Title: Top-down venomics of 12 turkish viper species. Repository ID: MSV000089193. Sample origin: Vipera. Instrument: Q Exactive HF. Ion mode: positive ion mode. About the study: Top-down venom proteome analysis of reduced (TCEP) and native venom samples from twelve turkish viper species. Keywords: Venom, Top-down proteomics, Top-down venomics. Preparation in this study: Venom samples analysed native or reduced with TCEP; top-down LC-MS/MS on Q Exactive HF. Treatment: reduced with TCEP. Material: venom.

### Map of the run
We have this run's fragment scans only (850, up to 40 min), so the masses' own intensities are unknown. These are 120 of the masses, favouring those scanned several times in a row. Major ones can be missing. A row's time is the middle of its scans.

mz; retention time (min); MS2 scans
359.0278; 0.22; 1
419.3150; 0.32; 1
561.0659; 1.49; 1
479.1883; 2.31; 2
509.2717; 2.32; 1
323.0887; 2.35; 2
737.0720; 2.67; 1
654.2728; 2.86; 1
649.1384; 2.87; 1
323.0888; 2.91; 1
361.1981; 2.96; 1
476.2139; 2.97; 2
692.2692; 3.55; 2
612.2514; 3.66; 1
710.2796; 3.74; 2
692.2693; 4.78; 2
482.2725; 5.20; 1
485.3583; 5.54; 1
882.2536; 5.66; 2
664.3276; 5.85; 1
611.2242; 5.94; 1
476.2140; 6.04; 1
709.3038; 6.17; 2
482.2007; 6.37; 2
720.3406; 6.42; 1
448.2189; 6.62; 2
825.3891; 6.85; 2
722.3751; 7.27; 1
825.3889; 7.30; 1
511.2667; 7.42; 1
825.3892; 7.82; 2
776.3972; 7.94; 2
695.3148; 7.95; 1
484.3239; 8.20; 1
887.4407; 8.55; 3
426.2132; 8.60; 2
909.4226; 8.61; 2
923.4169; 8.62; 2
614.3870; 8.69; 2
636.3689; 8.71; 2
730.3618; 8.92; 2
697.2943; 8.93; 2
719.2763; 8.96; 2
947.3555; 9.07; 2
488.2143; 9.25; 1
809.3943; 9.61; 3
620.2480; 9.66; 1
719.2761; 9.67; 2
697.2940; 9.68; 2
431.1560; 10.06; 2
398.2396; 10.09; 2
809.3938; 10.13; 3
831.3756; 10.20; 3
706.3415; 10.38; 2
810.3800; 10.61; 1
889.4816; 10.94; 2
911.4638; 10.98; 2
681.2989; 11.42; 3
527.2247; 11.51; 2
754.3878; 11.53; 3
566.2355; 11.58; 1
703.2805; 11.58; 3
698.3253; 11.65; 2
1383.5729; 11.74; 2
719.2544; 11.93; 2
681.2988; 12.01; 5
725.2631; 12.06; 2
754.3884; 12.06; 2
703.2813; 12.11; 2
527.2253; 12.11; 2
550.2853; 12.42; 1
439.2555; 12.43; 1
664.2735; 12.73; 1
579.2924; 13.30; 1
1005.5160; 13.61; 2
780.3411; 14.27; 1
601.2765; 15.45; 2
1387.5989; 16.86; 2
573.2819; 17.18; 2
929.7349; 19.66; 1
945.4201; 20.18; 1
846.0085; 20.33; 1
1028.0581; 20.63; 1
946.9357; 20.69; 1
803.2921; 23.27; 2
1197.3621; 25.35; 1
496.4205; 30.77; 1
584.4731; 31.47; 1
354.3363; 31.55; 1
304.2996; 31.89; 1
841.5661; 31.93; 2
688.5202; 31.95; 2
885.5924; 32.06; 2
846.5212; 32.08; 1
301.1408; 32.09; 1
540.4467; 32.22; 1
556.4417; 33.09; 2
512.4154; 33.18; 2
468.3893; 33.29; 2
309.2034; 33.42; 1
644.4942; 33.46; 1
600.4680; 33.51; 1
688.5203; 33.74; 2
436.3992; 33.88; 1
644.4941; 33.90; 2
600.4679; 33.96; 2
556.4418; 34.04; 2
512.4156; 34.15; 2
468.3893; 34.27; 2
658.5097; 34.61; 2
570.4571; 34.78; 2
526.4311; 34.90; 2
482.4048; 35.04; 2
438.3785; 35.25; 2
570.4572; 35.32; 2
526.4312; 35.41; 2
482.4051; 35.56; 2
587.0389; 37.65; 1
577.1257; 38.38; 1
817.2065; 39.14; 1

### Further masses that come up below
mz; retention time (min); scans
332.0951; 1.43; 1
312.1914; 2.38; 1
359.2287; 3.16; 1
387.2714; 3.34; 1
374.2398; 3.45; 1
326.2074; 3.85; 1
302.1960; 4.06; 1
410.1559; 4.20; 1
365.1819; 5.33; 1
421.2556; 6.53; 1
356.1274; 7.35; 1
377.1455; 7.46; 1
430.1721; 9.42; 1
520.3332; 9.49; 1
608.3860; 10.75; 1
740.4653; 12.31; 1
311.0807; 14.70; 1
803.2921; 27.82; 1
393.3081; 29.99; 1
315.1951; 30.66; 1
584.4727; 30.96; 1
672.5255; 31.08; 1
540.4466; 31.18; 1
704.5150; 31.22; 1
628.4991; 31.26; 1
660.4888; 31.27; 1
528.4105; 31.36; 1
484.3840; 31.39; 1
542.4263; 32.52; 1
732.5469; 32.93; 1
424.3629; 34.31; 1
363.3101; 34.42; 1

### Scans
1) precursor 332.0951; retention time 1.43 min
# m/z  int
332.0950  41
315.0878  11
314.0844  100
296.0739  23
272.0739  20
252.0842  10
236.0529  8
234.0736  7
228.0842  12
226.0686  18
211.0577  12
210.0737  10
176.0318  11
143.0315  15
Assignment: Neutral formula C11H19NO9 ([M+Na]+); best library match N-acetylneuraminate, SMILES OC(CO)C(O)C1OC(O)(C(=O)O)CC(O)C1N=C(C)O.
Peak formulas, by exact mass: 143.0315 C4H8NaO4+; 210.0737 C8H13NNaO4+; 211.0577 C8H12NaO5+; 226.0686 C8H13NNaO5+; 228.0842 C8H15NNaO5+; 252.0842 C10H15NNaO5+; 272.0739 C9H15NNaO7+; 314.0844 C11H17NNaO8+; 332.0950 precursor

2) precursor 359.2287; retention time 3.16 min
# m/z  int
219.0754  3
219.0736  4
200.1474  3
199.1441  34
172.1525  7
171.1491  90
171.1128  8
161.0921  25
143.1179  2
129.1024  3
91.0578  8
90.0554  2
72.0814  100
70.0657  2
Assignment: [M+H]+ of C16H30N4O5; a weak lead is CC(NC(=O)C(C)NC(=O)C(NC(=O)C(N)C(C)C)C(C)C)C(=O)O or something close to it. Class: Polypeptides.
Peak formulas, by exact mass: 72.0814 C4H10N+; 161.0921 C6H13N2O3+; 171.1128 C8H15N2O2+; 171.1491 C9H19N2O+; 199.1441 C10H19N2O2+; 219.0736 C6H11N4O5+

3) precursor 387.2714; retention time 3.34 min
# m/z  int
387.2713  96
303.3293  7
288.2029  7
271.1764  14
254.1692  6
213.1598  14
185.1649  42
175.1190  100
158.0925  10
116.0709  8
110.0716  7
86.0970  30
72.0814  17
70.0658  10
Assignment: [M+H]+ of C17H34N6O4; a weak lead is VIR, CCC(C)C(NC(=O)C(N)C(C)C)C(=O)NC(CCCN=C(N)N)C(=O)O or something close to it. Class: Polypeptides.
Structure candidates for C17H34N6O4 [M+H]+, most likely first: VIR, CCC(C)C(NC(=O)C(N)C(C)C)C(=O)NC(CCCN=C(N)N)C(=O)O: 9%; valylleucylarginine, CC(C)CC(NC(=O)C(N)C(C)C)C(=O)NC(CCCN=C(N)N)C(=O)O: 9%; other: 82%
Peak formulas, by exact mass: 70.0658 C4H8N+; 72.0814 C4H10N+; 86.0970 C5H12N+; 110.0716 C5H8N3+; 116.0709 C5H10NO2+; 158.0925 C6H12N3O2+; 175.1190 C6H15N4O2+; 185.1649 C10H21N2O+; 213.1598 C11H21N2O2+; 271.1764 C12H23N4O3+; 288.2029 C12H26N5O3+; 387.2713 precursor

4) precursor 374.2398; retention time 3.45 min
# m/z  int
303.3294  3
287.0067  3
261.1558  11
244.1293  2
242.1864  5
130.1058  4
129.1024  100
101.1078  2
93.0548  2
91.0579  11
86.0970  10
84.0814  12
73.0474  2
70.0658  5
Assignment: [M+H]+ of C16H31N5O5; a weak lead is Asn-Lys-Leu, CC(C)CC(NC(=O)C(CCCCN)NC(=O)C(N)CC(N)=O)C(=O)O or something close to it. Class: Polypeptides.
Peak formulas, by exact mass: 70.0658 C4H8N+; 84.0814 C5H10N+; 86.0970 C5H12N+; 129.1024 C6H13N2O+; 242.1864 C12H24N3O2+; 261.1558 C10H21N4O4+

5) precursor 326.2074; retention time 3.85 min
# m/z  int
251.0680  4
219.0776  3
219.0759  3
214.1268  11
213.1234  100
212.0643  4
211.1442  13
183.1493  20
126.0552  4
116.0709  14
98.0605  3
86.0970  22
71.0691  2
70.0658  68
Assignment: [M+H]+ of C16H27N3O4; a weak lead is Ile-Pro-Pro, CCC(C)C(N)C(=O)N1CCCC1C(=O)N1CCCC1C(=O)O or something close to it. Class: Polypeptides.
Peak formulas, by exact mass: 70.0658 C4H8N+; 86.0970 C5H12N+; 116.0709 C5H10NO2+; 183.1493 C10H19N2O+; 211.1442 C11H19N2O2+; 213.1234 C10H17N2O3+

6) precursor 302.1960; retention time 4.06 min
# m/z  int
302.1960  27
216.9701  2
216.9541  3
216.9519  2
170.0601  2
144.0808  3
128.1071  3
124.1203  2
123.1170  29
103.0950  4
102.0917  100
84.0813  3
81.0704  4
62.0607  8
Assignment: Tentatively CC1(C)CC(OC(=O)CCC(=O)O)CC(C)(C)N1CCO (C15H27NO5, [M+H]+).
Structure candidates for C15H27NO5 [M+H]+, most likely first: CC1(C)CC(OC(=O)CCC(=O)O)CC(C)(C)N1CCO: 65%; CC1(C)CC(O)CC(C)(C)N1CCOC(=O)CCC(=O)O: 5%; CCON1C(C)(C)CC(OC(=O)CCC(=O)O)CC1(C)C: 4%; CC(O)N1C(C)(C)CC(OC(=O)CCC(=O)O)CC1(C)C: 3%; other: 23%
Peak formulas, by exact mass: 62.0607 C2H8NO+; 81.0704 C6H9+; 102.0917 C5H12NO+; 123.1170 C9H15+; 302.1960 precursor

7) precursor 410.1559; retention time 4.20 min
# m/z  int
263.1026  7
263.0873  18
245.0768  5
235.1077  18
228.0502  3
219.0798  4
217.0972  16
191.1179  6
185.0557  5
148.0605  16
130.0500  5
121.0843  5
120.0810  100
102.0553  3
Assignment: [M+H]+ of C18H23N3O8; probably Phe-Asp-Glu, NC(Cc1ccccc1)C(=O)NC(CC(=O)O)C(=O)NC(CCC(=O)O)C(=O)O or a near isomer. Class: Polypeptides.
Peak formulas, by exact mass: 120.0810 C8H10N+; 130.0500 C5H8NO3+; 148.0605 C5H10NO4+; 185.0557 C7H9N2O4+; 191.1179 C11H15N2O+; 217.0972 C12H13N2O2+; 235.1077 C12H15N2O3+; 245.0768 C9H13N2O6+; 263.0873 C9H15N2O7+; 263.1026 C13H15N2O4+

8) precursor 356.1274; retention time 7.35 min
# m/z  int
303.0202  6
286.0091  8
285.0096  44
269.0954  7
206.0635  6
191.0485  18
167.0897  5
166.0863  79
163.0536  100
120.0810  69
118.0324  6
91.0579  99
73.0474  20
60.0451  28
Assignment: [M+H]+ of C15H21N3O5S; a weak lead is Ser-Cys-Phe, NC(CO)C(=O)NC(CS)C(=O)NC(Cc1ccccc1)C(=O)O or something close to it. Class: Polypeptides.
Peak formulas, by exact mass: 60.0451 C2H6NO+; 91.0579 C4H11S+; 118.0324 C4H8NOS+; 120.0810 C8H10N+; 163.0536 C5H11N2O2S+; 166.0863 C9H12NO2+; 191.0485 C6H11N2O3S+; 206.0635 C11H12NOS+; 269.0954 C12H17N2O3S+

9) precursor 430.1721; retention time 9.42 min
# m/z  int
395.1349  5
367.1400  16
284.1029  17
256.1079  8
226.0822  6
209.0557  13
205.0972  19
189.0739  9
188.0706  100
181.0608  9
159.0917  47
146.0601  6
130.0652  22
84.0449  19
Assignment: [M+H]+ of C20H23N5O6; a weak lead is NC(=O)CC(NC(=O)C1CCC(=O)N1)C(=O)NC(Cc1c[nH]c2ccccc12)C(=O)O or something close to it.
Structure candidates, most likely first: NC(=O)CC(NC(=O)C1CCC(=O)N1)C(=O)NC(Cc1c[nH]c2ccccc12)C(=O)O as [M+H]+: 32%; NC(=O)CC(NC(=O)C(N)CCC(=O)O)C(=O)NC(Cc1c[nH]c2ccccc12)C(=O)O as [M+H-H2O]+: 11%; NC(=O)CC(NC(=O)C1NCCC1=O)C(=O)NC(Cc1c[nH]c2ccccc12)C(=O)O as [M+H]+: 4%; other: 53%
Peak formulas, by exact mass: 84.0449 C4H6NO+; 130.0652 C9H8N+; 146.0601 C9H8NO+; 159.0917 C10H11N2+; 181.0608 C8H9N2O3+; 188.0706 C11H10NO2+; 205.0972 C11H13N2O2+; 209.0557 C9H9N2O4+; 226.0822 C9H12N3O4+; 256.1079 C14H14N3O2+; 284.1029 C15H14N3O3+; 367.1400 C19H19N4O4+; 395.1349 C20H19N4O5+

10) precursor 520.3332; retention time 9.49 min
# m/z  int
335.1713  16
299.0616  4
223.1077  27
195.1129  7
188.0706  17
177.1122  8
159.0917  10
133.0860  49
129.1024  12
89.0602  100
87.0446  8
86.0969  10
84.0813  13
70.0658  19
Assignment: [M+NH4]+ of C22H46O12, probably undecaethylene glycol, OCCOCCOCCOCCOCCOCCOCCOCCOCCOCCOCCO. Class: Organooxygen compounds.
Structure candidates for C22H46O12 [M+NH4]+, most likely first: undecaethylene glycol, OCCOCCOCCOCCOCCOCCOCCOCCOCCOCCOCCO: 77%; other: 23%
Peak formulas, by exact mass: 87.0446 C4H7O2+; 89.0602 C4H9O2+ (*CCOCCO); 133.0860 C6H13O3+ (*CCOCCOCCO); 177.1122 C8H17O4+ (*CCOCCOCCOCCO); 188.0706 C11H10NO2+

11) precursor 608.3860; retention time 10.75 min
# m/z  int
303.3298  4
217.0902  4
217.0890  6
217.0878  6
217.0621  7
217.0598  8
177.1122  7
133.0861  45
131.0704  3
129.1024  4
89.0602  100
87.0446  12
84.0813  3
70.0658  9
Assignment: HO-PEG13-OH, OCCOCCOCCOCCOCCOCCOCCOCCOCCOCCOCCOCCOCCO; C26H54O14, [M+NH4]+. No standard was run. Class: Organooxygen compounds.
Structure candidates for C26H54O14 [M+NH4]+, most likely first: HO-PEG13-OH, OCCOCCOCCOCCOCCOCCOCCOCCOCCOCCOCCOCCOCCO: 93%; other: 7%
Peak formulas, by exact mass: 87.0446 C4H7O2+; 89.0602 C4H9O2+ (*CCOCCO); 133.0861 C6H13O3+ (*CCOCCOCCO); 177.1122 C8H17O4+ (*CCOCCOCCOCCO)

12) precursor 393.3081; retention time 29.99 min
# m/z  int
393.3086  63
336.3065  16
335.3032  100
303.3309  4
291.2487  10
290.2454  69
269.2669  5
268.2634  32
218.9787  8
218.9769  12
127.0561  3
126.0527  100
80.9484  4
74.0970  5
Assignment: [M+Na]+ of C21H42N2O3; probably Myristamidopropyl betaine, CCCCCCCCCCCCCC(=O)NCCC[N+](C)(C)CC(=O)[O-] or a near isomer. Class: Carboxylic acids and derivatives.
Peak formulas, by exact mass: 74.0970 C4H12N+; 126.0527 C4H9NNaO2+; 268.2634 C17H34NO+; 290.2454 C17H33NNaO+; 335.3032 C19H40N2NaO+; 393.3086 precursor

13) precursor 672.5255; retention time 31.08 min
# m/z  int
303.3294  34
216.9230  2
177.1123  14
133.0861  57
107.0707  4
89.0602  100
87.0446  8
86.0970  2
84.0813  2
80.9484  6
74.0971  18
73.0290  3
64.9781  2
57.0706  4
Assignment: [M+NH4]+ of C34H70O11; probably CCCCCCCCCCCCCCOCCOCCOCCOCCOCCOCCOCCOCCOCCOCCO or a near isomer.
Peak formulas, by exact mass: 57.0706 C4H9+; 87.0446 C4H7O2+; 89.0602 C4H9O2+; 133.0861 C6H13O3+; 177.1123 C8H17O4+

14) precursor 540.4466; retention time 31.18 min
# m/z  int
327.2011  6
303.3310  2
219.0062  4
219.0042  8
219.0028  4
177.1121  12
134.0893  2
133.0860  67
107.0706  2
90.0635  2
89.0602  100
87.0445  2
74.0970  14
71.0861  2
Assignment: [M+NH4]+ of C28H58O8; a weak lead is CCCCCCCCCCCCCCOCCOCCOCCOCCOCCOCCOCCO or something close to it. Class: Organooxygen compounds.
Peak formulas, by exact mass: 327.2011 C14H31O8+

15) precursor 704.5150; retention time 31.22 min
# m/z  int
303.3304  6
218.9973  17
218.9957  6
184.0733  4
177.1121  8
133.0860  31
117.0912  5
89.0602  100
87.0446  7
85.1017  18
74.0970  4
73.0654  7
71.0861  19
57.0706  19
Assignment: [M+NH4]+ of C34H70O13; a weak lead is CCCCCCCCCCOCCOCCOCCOCCOCCOCCOCCOCCOCCOCCOCCOCCO or something close to it. Class: Organooxygen compounds.
Peak formulas, by exact mass: 57.0706 C4H9+; 71.0861 C5H11+; 73.0654 C4H9O+; 85.1017 C6H13+; 87.0446 C4H7O2+; 89.0602 C4H9O2+; 117.0912 C6H13O2+; 133.0860 C6H13O3+; 177.1121 C8H17O4+

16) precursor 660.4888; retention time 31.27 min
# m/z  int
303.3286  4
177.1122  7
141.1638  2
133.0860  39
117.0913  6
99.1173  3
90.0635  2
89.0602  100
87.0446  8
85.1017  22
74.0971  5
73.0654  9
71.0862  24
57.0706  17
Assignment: [M+NH4]+ of C32H66O12; a weak lead is CCCCCCCCCCOCCOCCOCCOCCOCCOCCOCCOCCOCCOCCOCCO or something close to it.
Peak formulas, by exact mass: 57.0706 C4H9+; 71.0862 C5H11+; 73.0654 C4H9O+; 85.1017 C6H13+; 87.0446 C4H7O2+; 89.0602 C4H9O2+; 117.0913 C6H13O2+; 133.0860 C6H13O3+; 177.1122 C8H17O4+

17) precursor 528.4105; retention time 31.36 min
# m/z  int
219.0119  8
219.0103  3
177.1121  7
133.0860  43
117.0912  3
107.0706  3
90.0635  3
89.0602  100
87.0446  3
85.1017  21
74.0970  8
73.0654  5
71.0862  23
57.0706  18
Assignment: [M+NH4]+ of C26H54O9; probably CCCCCCCCCCOCCOCCOCCOCCOCCOCCOCCOCCO or a near isomer. Class: Organooxygen compounds.
Peak formulas, by exact mass: 57.0706 C4H9+; 71.0862 C5H11+; 73.0654 C4H9O+; 85.1017 C6H13+; 89.0602 C4H9O2+; 133.0860 C6H13O3+; 177.1121 C8H17O4+

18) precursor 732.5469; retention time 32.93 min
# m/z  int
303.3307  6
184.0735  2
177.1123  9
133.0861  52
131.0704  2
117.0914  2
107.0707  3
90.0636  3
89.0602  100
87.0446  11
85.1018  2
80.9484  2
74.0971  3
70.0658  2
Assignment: [M+NH4]+ of C36H74O13; a weak lead is CCCCCCCCCCCCOCCOCCOCCOCCOCCOCCOCCOCCOCCOCCOCCOCCO or something close to it. Class: Organooxygen compounds.
Peak formulas, by exact mass: 87.0446 C4H7O2+; 89.0602 C4H9O2+; 133.0861 C6H13O3+; 177.1123 C8H17O4+

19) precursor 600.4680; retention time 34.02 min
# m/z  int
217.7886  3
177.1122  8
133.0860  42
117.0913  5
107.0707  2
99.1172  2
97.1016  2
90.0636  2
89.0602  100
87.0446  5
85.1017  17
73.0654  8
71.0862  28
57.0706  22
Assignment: [M+NH4]+ of Polidocanol (C30H62O10); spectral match. CCCCCCCCCCCCOCCOCCOCCOCCOCCOCCOCCOCCOCCO Chain, branch and double-bond positions are not determined. Compound class: Organic oxygen compounds > Organooxygen compounds.
Peak formulas, by exact mass: 57.0706 C4H9+; 71.0862 C5H11+; 73.0654 C4H9O+; 85.1017 C6H13+; 87.0446 C4H7O2+; 89.0602 C4H9O2+; 97.1016 C7H13+; 99.1172 C7H15+; 107.0707 C4H11O3+; 117.0913 C6H13O2+; 133.0860 C6H13O3+; 177.1122 C8H17O4+

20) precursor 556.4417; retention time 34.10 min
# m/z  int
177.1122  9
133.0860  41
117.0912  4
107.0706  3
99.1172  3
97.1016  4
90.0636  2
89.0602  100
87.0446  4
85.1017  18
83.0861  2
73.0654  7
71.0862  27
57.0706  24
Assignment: [M+NH4]+ of C28H58O9; probably Octaethylene glycol monododecyl ether, CCCCCCCCCCCCOCCOCCOCCOCCOCCOCCOCCOCCO or a near isomer. Class: Organooxygen compounds.
Peak formulas, by exact mass: 57.0706 C4H9+; 71.0862 C5H11+; 73.0654 C4H9O+; 85.1017 C6H13+; 87.0446 C4H7O2+; 89.0602 C4H9O2+; 133.0860 C6H13O3+; 177.1122 C8H17O4+

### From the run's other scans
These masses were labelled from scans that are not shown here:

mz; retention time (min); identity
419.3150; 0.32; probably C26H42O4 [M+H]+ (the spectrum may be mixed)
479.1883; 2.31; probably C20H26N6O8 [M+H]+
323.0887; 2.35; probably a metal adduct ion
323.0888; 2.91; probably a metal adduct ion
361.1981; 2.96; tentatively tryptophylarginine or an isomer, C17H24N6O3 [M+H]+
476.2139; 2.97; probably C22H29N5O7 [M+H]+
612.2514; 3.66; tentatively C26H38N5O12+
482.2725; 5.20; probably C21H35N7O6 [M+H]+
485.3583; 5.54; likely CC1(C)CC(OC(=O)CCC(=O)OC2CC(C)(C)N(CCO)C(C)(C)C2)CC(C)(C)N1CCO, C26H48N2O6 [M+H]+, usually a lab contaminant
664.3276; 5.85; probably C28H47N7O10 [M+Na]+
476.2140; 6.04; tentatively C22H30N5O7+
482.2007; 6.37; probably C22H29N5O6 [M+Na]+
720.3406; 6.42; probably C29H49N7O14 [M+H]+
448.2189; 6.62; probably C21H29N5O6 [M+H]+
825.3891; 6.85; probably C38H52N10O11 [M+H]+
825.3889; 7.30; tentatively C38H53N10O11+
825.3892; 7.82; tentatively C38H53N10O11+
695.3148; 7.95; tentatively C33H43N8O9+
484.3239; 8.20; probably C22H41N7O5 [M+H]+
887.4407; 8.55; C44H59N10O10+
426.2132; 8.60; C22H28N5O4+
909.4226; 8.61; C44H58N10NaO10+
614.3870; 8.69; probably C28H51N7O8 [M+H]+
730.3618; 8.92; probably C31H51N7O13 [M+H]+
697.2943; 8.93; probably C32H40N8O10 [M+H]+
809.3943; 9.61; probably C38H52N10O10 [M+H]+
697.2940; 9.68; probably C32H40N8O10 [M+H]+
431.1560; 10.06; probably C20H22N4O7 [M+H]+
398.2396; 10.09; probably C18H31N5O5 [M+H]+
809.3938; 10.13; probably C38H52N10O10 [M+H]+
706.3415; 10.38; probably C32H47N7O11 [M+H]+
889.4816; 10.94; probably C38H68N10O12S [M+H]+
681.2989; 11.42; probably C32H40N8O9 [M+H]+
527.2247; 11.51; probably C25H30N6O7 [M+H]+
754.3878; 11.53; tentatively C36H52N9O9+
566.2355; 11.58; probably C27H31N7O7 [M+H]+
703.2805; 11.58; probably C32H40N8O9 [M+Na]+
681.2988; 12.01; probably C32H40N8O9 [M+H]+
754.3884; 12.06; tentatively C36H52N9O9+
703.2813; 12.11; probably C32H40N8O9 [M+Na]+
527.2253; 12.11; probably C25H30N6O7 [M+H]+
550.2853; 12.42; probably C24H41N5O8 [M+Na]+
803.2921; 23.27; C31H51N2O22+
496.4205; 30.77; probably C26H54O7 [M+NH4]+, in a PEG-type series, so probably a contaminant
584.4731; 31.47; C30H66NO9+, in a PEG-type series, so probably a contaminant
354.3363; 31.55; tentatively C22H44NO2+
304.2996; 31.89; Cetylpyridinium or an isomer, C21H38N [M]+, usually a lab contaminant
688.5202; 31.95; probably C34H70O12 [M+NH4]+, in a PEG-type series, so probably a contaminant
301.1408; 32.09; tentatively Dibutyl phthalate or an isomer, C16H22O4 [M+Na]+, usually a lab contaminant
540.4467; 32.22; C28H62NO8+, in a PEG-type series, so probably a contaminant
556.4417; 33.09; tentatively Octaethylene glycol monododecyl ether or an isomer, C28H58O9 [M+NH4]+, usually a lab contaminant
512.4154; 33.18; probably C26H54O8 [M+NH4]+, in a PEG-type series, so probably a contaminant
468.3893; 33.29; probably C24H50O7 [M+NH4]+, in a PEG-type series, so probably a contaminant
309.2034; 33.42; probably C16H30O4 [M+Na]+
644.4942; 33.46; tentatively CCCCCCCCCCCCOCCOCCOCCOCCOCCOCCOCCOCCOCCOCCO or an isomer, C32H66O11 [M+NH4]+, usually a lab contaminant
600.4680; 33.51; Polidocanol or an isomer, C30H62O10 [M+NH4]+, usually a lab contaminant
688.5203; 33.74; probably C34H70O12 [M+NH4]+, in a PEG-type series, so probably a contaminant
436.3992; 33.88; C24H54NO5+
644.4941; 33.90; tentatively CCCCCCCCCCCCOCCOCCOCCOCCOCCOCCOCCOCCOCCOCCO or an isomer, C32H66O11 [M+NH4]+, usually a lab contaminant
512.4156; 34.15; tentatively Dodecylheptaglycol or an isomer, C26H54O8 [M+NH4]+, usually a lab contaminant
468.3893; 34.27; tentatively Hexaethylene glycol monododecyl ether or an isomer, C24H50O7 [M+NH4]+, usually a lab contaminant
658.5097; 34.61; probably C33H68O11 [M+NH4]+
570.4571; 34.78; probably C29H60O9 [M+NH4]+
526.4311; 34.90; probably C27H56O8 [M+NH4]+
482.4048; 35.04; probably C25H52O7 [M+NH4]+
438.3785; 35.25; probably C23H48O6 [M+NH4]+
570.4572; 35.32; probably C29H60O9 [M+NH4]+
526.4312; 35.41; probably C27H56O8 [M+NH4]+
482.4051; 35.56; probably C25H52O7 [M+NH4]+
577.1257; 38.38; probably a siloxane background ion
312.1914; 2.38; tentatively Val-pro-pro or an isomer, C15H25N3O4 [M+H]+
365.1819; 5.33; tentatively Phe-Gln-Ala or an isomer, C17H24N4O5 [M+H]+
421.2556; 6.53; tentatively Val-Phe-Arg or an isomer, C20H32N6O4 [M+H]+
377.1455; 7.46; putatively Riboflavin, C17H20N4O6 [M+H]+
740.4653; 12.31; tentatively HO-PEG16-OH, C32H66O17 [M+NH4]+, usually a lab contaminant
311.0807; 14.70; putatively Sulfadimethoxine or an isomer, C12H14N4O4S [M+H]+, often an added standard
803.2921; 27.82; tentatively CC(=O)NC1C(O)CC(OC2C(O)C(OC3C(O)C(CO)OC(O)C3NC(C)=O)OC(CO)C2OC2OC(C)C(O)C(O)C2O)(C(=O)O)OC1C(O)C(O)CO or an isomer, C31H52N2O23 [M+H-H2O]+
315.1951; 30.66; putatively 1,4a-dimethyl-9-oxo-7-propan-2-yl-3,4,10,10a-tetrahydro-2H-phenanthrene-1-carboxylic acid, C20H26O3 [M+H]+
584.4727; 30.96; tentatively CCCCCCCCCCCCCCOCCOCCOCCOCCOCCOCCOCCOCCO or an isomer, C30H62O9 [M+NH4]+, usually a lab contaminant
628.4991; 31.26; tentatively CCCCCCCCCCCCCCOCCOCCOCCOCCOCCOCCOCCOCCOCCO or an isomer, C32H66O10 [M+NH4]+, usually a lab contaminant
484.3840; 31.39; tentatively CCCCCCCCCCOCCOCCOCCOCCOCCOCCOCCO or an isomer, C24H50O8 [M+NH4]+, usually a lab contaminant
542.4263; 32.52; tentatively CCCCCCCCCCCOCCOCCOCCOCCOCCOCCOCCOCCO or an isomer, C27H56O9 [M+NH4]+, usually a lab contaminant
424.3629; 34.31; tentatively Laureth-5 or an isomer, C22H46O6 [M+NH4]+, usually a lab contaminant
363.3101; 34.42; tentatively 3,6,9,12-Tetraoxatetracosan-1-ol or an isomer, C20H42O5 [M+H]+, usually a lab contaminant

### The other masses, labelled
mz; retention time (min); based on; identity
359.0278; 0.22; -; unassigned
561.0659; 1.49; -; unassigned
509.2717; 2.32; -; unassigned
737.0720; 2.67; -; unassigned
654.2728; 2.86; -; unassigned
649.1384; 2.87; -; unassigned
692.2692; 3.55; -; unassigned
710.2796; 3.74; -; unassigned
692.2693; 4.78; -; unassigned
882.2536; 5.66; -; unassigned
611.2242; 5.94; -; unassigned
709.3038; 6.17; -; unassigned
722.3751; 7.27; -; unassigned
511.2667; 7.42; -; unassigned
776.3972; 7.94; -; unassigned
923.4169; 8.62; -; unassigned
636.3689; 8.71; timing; probably [M+Na]+ of the molecule that gives 614.3870 (C28H51N7O8)
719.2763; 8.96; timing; probably [M+Na]+ of the molecule that gives 697.2943 (C32H40N8O10)
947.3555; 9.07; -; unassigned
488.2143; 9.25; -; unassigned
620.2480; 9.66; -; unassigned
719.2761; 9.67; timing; probably [M+Na]+ of the molecule that gives 697.2940 (C32H40N8O10)
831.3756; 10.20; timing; probably [M+Na]+ of the molecule that gives 809.3938 (C38H52N10O10)
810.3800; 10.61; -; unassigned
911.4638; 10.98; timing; probably [M+Na]+ of the molecule that gives 889.4816 (C38H68N10O12S)
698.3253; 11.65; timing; probably [M+NH4]+ of the molecule that gives 703.2805 (C32H40N8O9)
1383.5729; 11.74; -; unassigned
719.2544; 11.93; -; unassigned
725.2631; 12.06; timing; probably [M+2Na-H]+ of the molecule that gives 681.2988 (C32H40N8O9)
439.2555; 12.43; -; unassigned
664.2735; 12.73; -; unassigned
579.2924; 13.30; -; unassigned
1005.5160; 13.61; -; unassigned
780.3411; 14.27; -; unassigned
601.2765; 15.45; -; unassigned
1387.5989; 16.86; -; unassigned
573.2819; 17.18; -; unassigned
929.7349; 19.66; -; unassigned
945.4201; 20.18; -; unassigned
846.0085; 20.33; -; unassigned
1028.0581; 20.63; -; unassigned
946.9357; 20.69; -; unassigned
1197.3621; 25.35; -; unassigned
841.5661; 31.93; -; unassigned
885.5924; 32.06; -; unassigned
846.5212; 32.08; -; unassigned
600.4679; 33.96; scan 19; putatively Polidocanol or an isomer, C30H62O10 [M+NH4]+, usually a lab contaminant
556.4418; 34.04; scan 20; likely Octaethylene glycol monododecyl ether or an isomer, C28H58O9 [M+NH4]+, usually a lab contaminant
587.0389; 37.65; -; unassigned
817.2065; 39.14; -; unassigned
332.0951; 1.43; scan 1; putatively N-acetylneuraminate, C11H19NO9 [M+Na]+
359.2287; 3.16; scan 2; tentatively CC(NC(=O)C(C)NC(=O)C(NC(=O)C(N)C(C)C)C(C)C)C(=O)O or an isomer, C16H30N4O5 [M+H]+
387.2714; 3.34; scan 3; tentatively VIR or an isomer, C17H34N6O4 [M+H]+
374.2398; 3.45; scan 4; tentatively Asn-Lys-Leu or an isomer, C16H31N5O5 [M+H]+
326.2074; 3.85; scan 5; tentatively Ile-Pro-Pro or an isomer, C16H27N3O4 [M+H]+
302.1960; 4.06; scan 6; tentatively CC1(C)CC(OC(=O)CCC(=O)O)CC(C)(C)N1CCO, C15H27NO5 [M+H]+, usually a lab contaminant
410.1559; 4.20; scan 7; likely Phe-Asp-Glu or an isomer, C18H23N3O8 [M+H]+
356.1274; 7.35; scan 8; tentatively Ser-Cys-Phe or an isomer, C15H21N3O5S [M+H]+
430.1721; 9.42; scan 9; tentatively NC(=O)CC(NC(=O)C1CCC(=O)N1)C(=O)NC(Cc1c[nH]c2ccccc12)C(=O)O or an isomer, C20H23N5O6 [M+H]+
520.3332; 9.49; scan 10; likely undecaethylene glycol, C22H46O12 [M+NH4]+, usually a lab contaminant
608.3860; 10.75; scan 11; HO-PEG13-OH, C26H54O14 [M+NH4]+, usually a lab contaminant
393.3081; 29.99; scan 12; likely Myristamidopropyl betaine or an isomer, C21H42N2O3 [M+Na]+, usually a lab contaminant
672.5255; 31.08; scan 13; likely CCCCCCCCCCCCCCOCCOCCOCCOCCOCCOCCOCCOCCOCCOCCO or an isomer, C34H70O11 [M+NH4]+, usually a lab contaminant
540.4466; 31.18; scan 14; tentatively CCCCCCCCCCCCCCOCCOCCOCCOCCOCCOCCOCCO or an isomer, C28H58O8 [M+NH4]+, usually a lab contaminant
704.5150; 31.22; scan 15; tentatively CCCCCCCCCCOCCOCCOCCOCCOCCOCCOCCOCCOCCOCCOCCOCCO or an isomer, C34H70O13 [M+NH4]+, usually a lab contaminant
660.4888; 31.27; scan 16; tentatively CCCCCCCCCCOCCOCCOCCOCCOCCOCCOCCOCCOCCOCCOCCO or an isomer, C32H66O12 [M+NH4]+, usually a lab contaminant
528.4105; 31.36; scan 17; likely CCCCCCCCCCOCCOCCOCCOCCOCCOCCOCCOCCO or an isomer, C26H54O9 [M+NH4]+, usually a lab contaminant
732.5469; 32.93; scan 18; tentatively CCCCCCCCCCCCOCCOCCOCCOCCOCCOCCOCCOCCOCCOCCOCCOCCO or an isomer, C36H74O13 [M+NH4]+, usually a lab contaminant

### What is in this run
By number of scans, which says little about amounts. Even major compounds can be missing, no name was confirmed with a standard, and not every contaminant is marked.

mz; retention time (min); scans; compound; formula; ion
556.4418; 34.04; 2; likely Octaethylene glycol monododecyl ether or an isomer, usually a lab contaminant; C28H58O9; [M+NH4]+
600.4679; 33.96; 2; putatively Polidocanol or an isomer, usually a lab contaminant; C30H62O10; [M+NH4]+
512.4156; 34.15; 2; tentatively Dodecylheptaglycol or an isomer, usually a lab contaminant; C26H54O8; [M+NH4]+
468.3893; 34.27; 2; tentatively Hexaethylene glycol monododecyl ether or an isomer, usually a lab contaminant; C24H50O7; [M+NH4]+
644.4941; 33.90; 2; tentatively CCCCCCCCCCCCOCCOCCOCCOCCOCCOCCOCCOCCOCCOCCO or an isomer, usually a lab contaminant; C32H66O11; [M+NH4]+
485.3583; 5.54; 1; likely CC1(C)CC(OC(=O)CCC(=O)OC2CC(C)(C)N(CCO)C(C)(C)C2)CC(C)(C)N1CCO, usually a lab contaminant; C26H48N2O6; [M+H]+
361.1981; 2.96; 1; tentatively tryptophylarginine or an isomer; C17H24N6O3; [M+H]+
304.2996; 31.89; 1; Cetylpyridinium or an isomer, usually a lab contaminant; C21H38N; [M]+
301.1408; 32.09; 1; tentatively Dibutyl phthalate or an isomer, usually a lab contaminant; C16H22O4; [M+Na]+
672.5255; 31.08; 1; likely CCCCCCCCCCCCCCOCCOCCOCCOCCOCCOCCOCCOCCOCCOCCO or an isomer, usually a lab contaminant; C34H70O11; [M+NH4]+
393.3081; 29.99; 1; likely Myristamidopropyl betaine or an isomer, usually a lab contaminant; C21H42N2O3; [M+Na]+
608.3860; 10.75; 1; HO-PEG13-OH, usually a lab contaminant; C26H54O14; [M+NH4]+
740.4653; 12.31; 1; tentatively HO-PEG16-OH, usually a lab contaminant; C32H66O17; [M+NH4]+
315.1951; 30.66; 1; putatively 1,4a-dimethyl-9-oxo-7-propan-2-yl-3,4,10,10a-tetrahydro-2H-phenanthrene-1-carboxylic acid; C20H26O3; [M+H]+
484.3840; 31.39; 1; tentatively CCCCCCCCCCOCCOCCOCCOCCOCCOCCOCCO or an isomer, usually a lab contaminant; C24H50O8; [M+NH4]+
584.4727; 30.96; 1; tentatively CCCCCCCCCCCCCCOCCOCCOCCOCCOCCOCCOCCOCCO or an isomer, usually a lab contaminant; C30H62O9; [M+NH4]+
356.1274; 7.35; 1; tentatively Ser-Cys-Phe or an isomer; C15H21N3O5S; [M+H]+
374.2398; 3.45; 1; tentatively Asn-Lys-Leu or an isomer; C16H31N5O5; [M+H]+
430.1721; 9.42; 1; tentatively NC(=O)CC(NC(=O)C1CCC(=O)N1)C(=O)NC(Cc1c[nH]c2ccccc12)C(=O)O or an isomer; C20H23N5O6; [M+H]+
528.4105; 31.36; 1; likely CCCCCCCCCCOCCOCCOCCOCCOCCOCCOCCOCCO or an isomer, usually a lab contaminant; C26H54O9; [M+NH4]+
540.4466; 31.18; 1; tentatively CCCCCCCCCCCCCCOCCOCCOCCOCCOCCOCCOCCO or an isomer, usually a lab contaminant; C28H58O8; [M+NH4]+
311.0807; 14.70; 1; putatively Sulfadimethoxine or an isomer, often an added standard; C12H14N4O4S; [M+H]+
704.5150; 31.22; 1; tentatively CCCCCCCCCCOCCOCCOCCOCCOCCOCCOCCOCCOCCOCCOCCOCCO or an isomer, usually a lab contaminant; C34H70O13; [M+NH4]+
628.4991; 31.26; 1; tentatively CCCCCCCCCCCCCCOCCOCCOCCOCCOCCOCCOCCOCCOCCO or an isomer, usually a lab contaminant; C32H66O10; [M+NH4]+
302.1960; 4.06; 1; tentatively CC1(C)CC(OC(=O)CCC(=O)O)CC(C)(C)N1CCO, usually a lab contaminant; C15H27NO5; [M+H]+
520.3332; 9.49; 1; likely undecaethylene glycol, usually a lab contaminant; C22H46O12; [M+NH4]+
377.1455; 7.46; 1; putatively Riboflavin; C17H20N4O6; [M+H]+
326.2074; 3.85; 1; tentatively Ile-Pro-Pro or an isomer; C16H27N3O4; [M+H]+
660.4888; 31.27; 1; tentatively CCCCCCCCCCOCCOCCOCCOCCOCCOCCOCCOCCOCCOCCOCCO or an isomer, usually a lab contaminant; C32H66O12; [M+NH4]+
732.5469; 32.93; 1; tentatively CCCCCCCCCCCCOCCOCCOCCOCCOCCOCCOCCOCCOCCOCCOCCOCCO or an isomer, usually a lab contaminant; C36H74O13; [M+NH4]+
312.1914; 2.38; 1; tentatively Val-pro-pro or an isomer; C15H25N3O4; [M+H]+
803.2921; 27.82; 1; tentatively CC(=O)NC1C(O)CC(OC2C(O)C(OC3C(O)C(CO)OC(O)C3NC(C)=O)OC(CO)C2OC2OC(C)C(O)C(O)C2O)(C(=O)O)OC1C(O)C(O)CO or an isomer; C31H52N2O23; [M+H-H2O]+
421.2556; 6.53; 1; tentatively Val-Phe-Arg or an isomer; C20H32N6O4; [M+H]+
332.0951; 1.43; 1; putatively N-acetylneuraminate; C11H19NO9; [M+Na]+
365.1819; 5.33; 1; tentatively Phe-Gln-Ala or an isomer; C17H24N4O5; [M+H]+
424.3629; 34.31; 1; tentatively Laureth-5 or an isomer, usually a lab contaminant; C22H46O6; [M+NH4]+
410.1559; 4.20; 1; likely Phe-Asp-Glu or an isomer; C18H23N3O8; [M+H]+
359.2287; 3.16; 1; tentatively CC(NC(=O)C(C)NC(=O)C(NC(=O)C(N)C(C)C)C(C)C)C(=O)O or an isomer; C16H30N4O5; [M+H]+
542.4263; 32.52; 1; tentatively CCCCCCCCCCCOCCOCCOCCOCCOCCOCCOCCOCCO or an isomer, usually a lab contaminant; C27H56O9; [M+NH4]+
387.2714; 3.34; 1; tentatively VIR or an isomer; C17H34N6O4; [M+H]+
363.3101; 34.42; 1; tentatively 3,6,9,12-Tetraoxatetracosan-1-ol or an isomer, usually a lab contaminant; C20H42O5; [M+H]+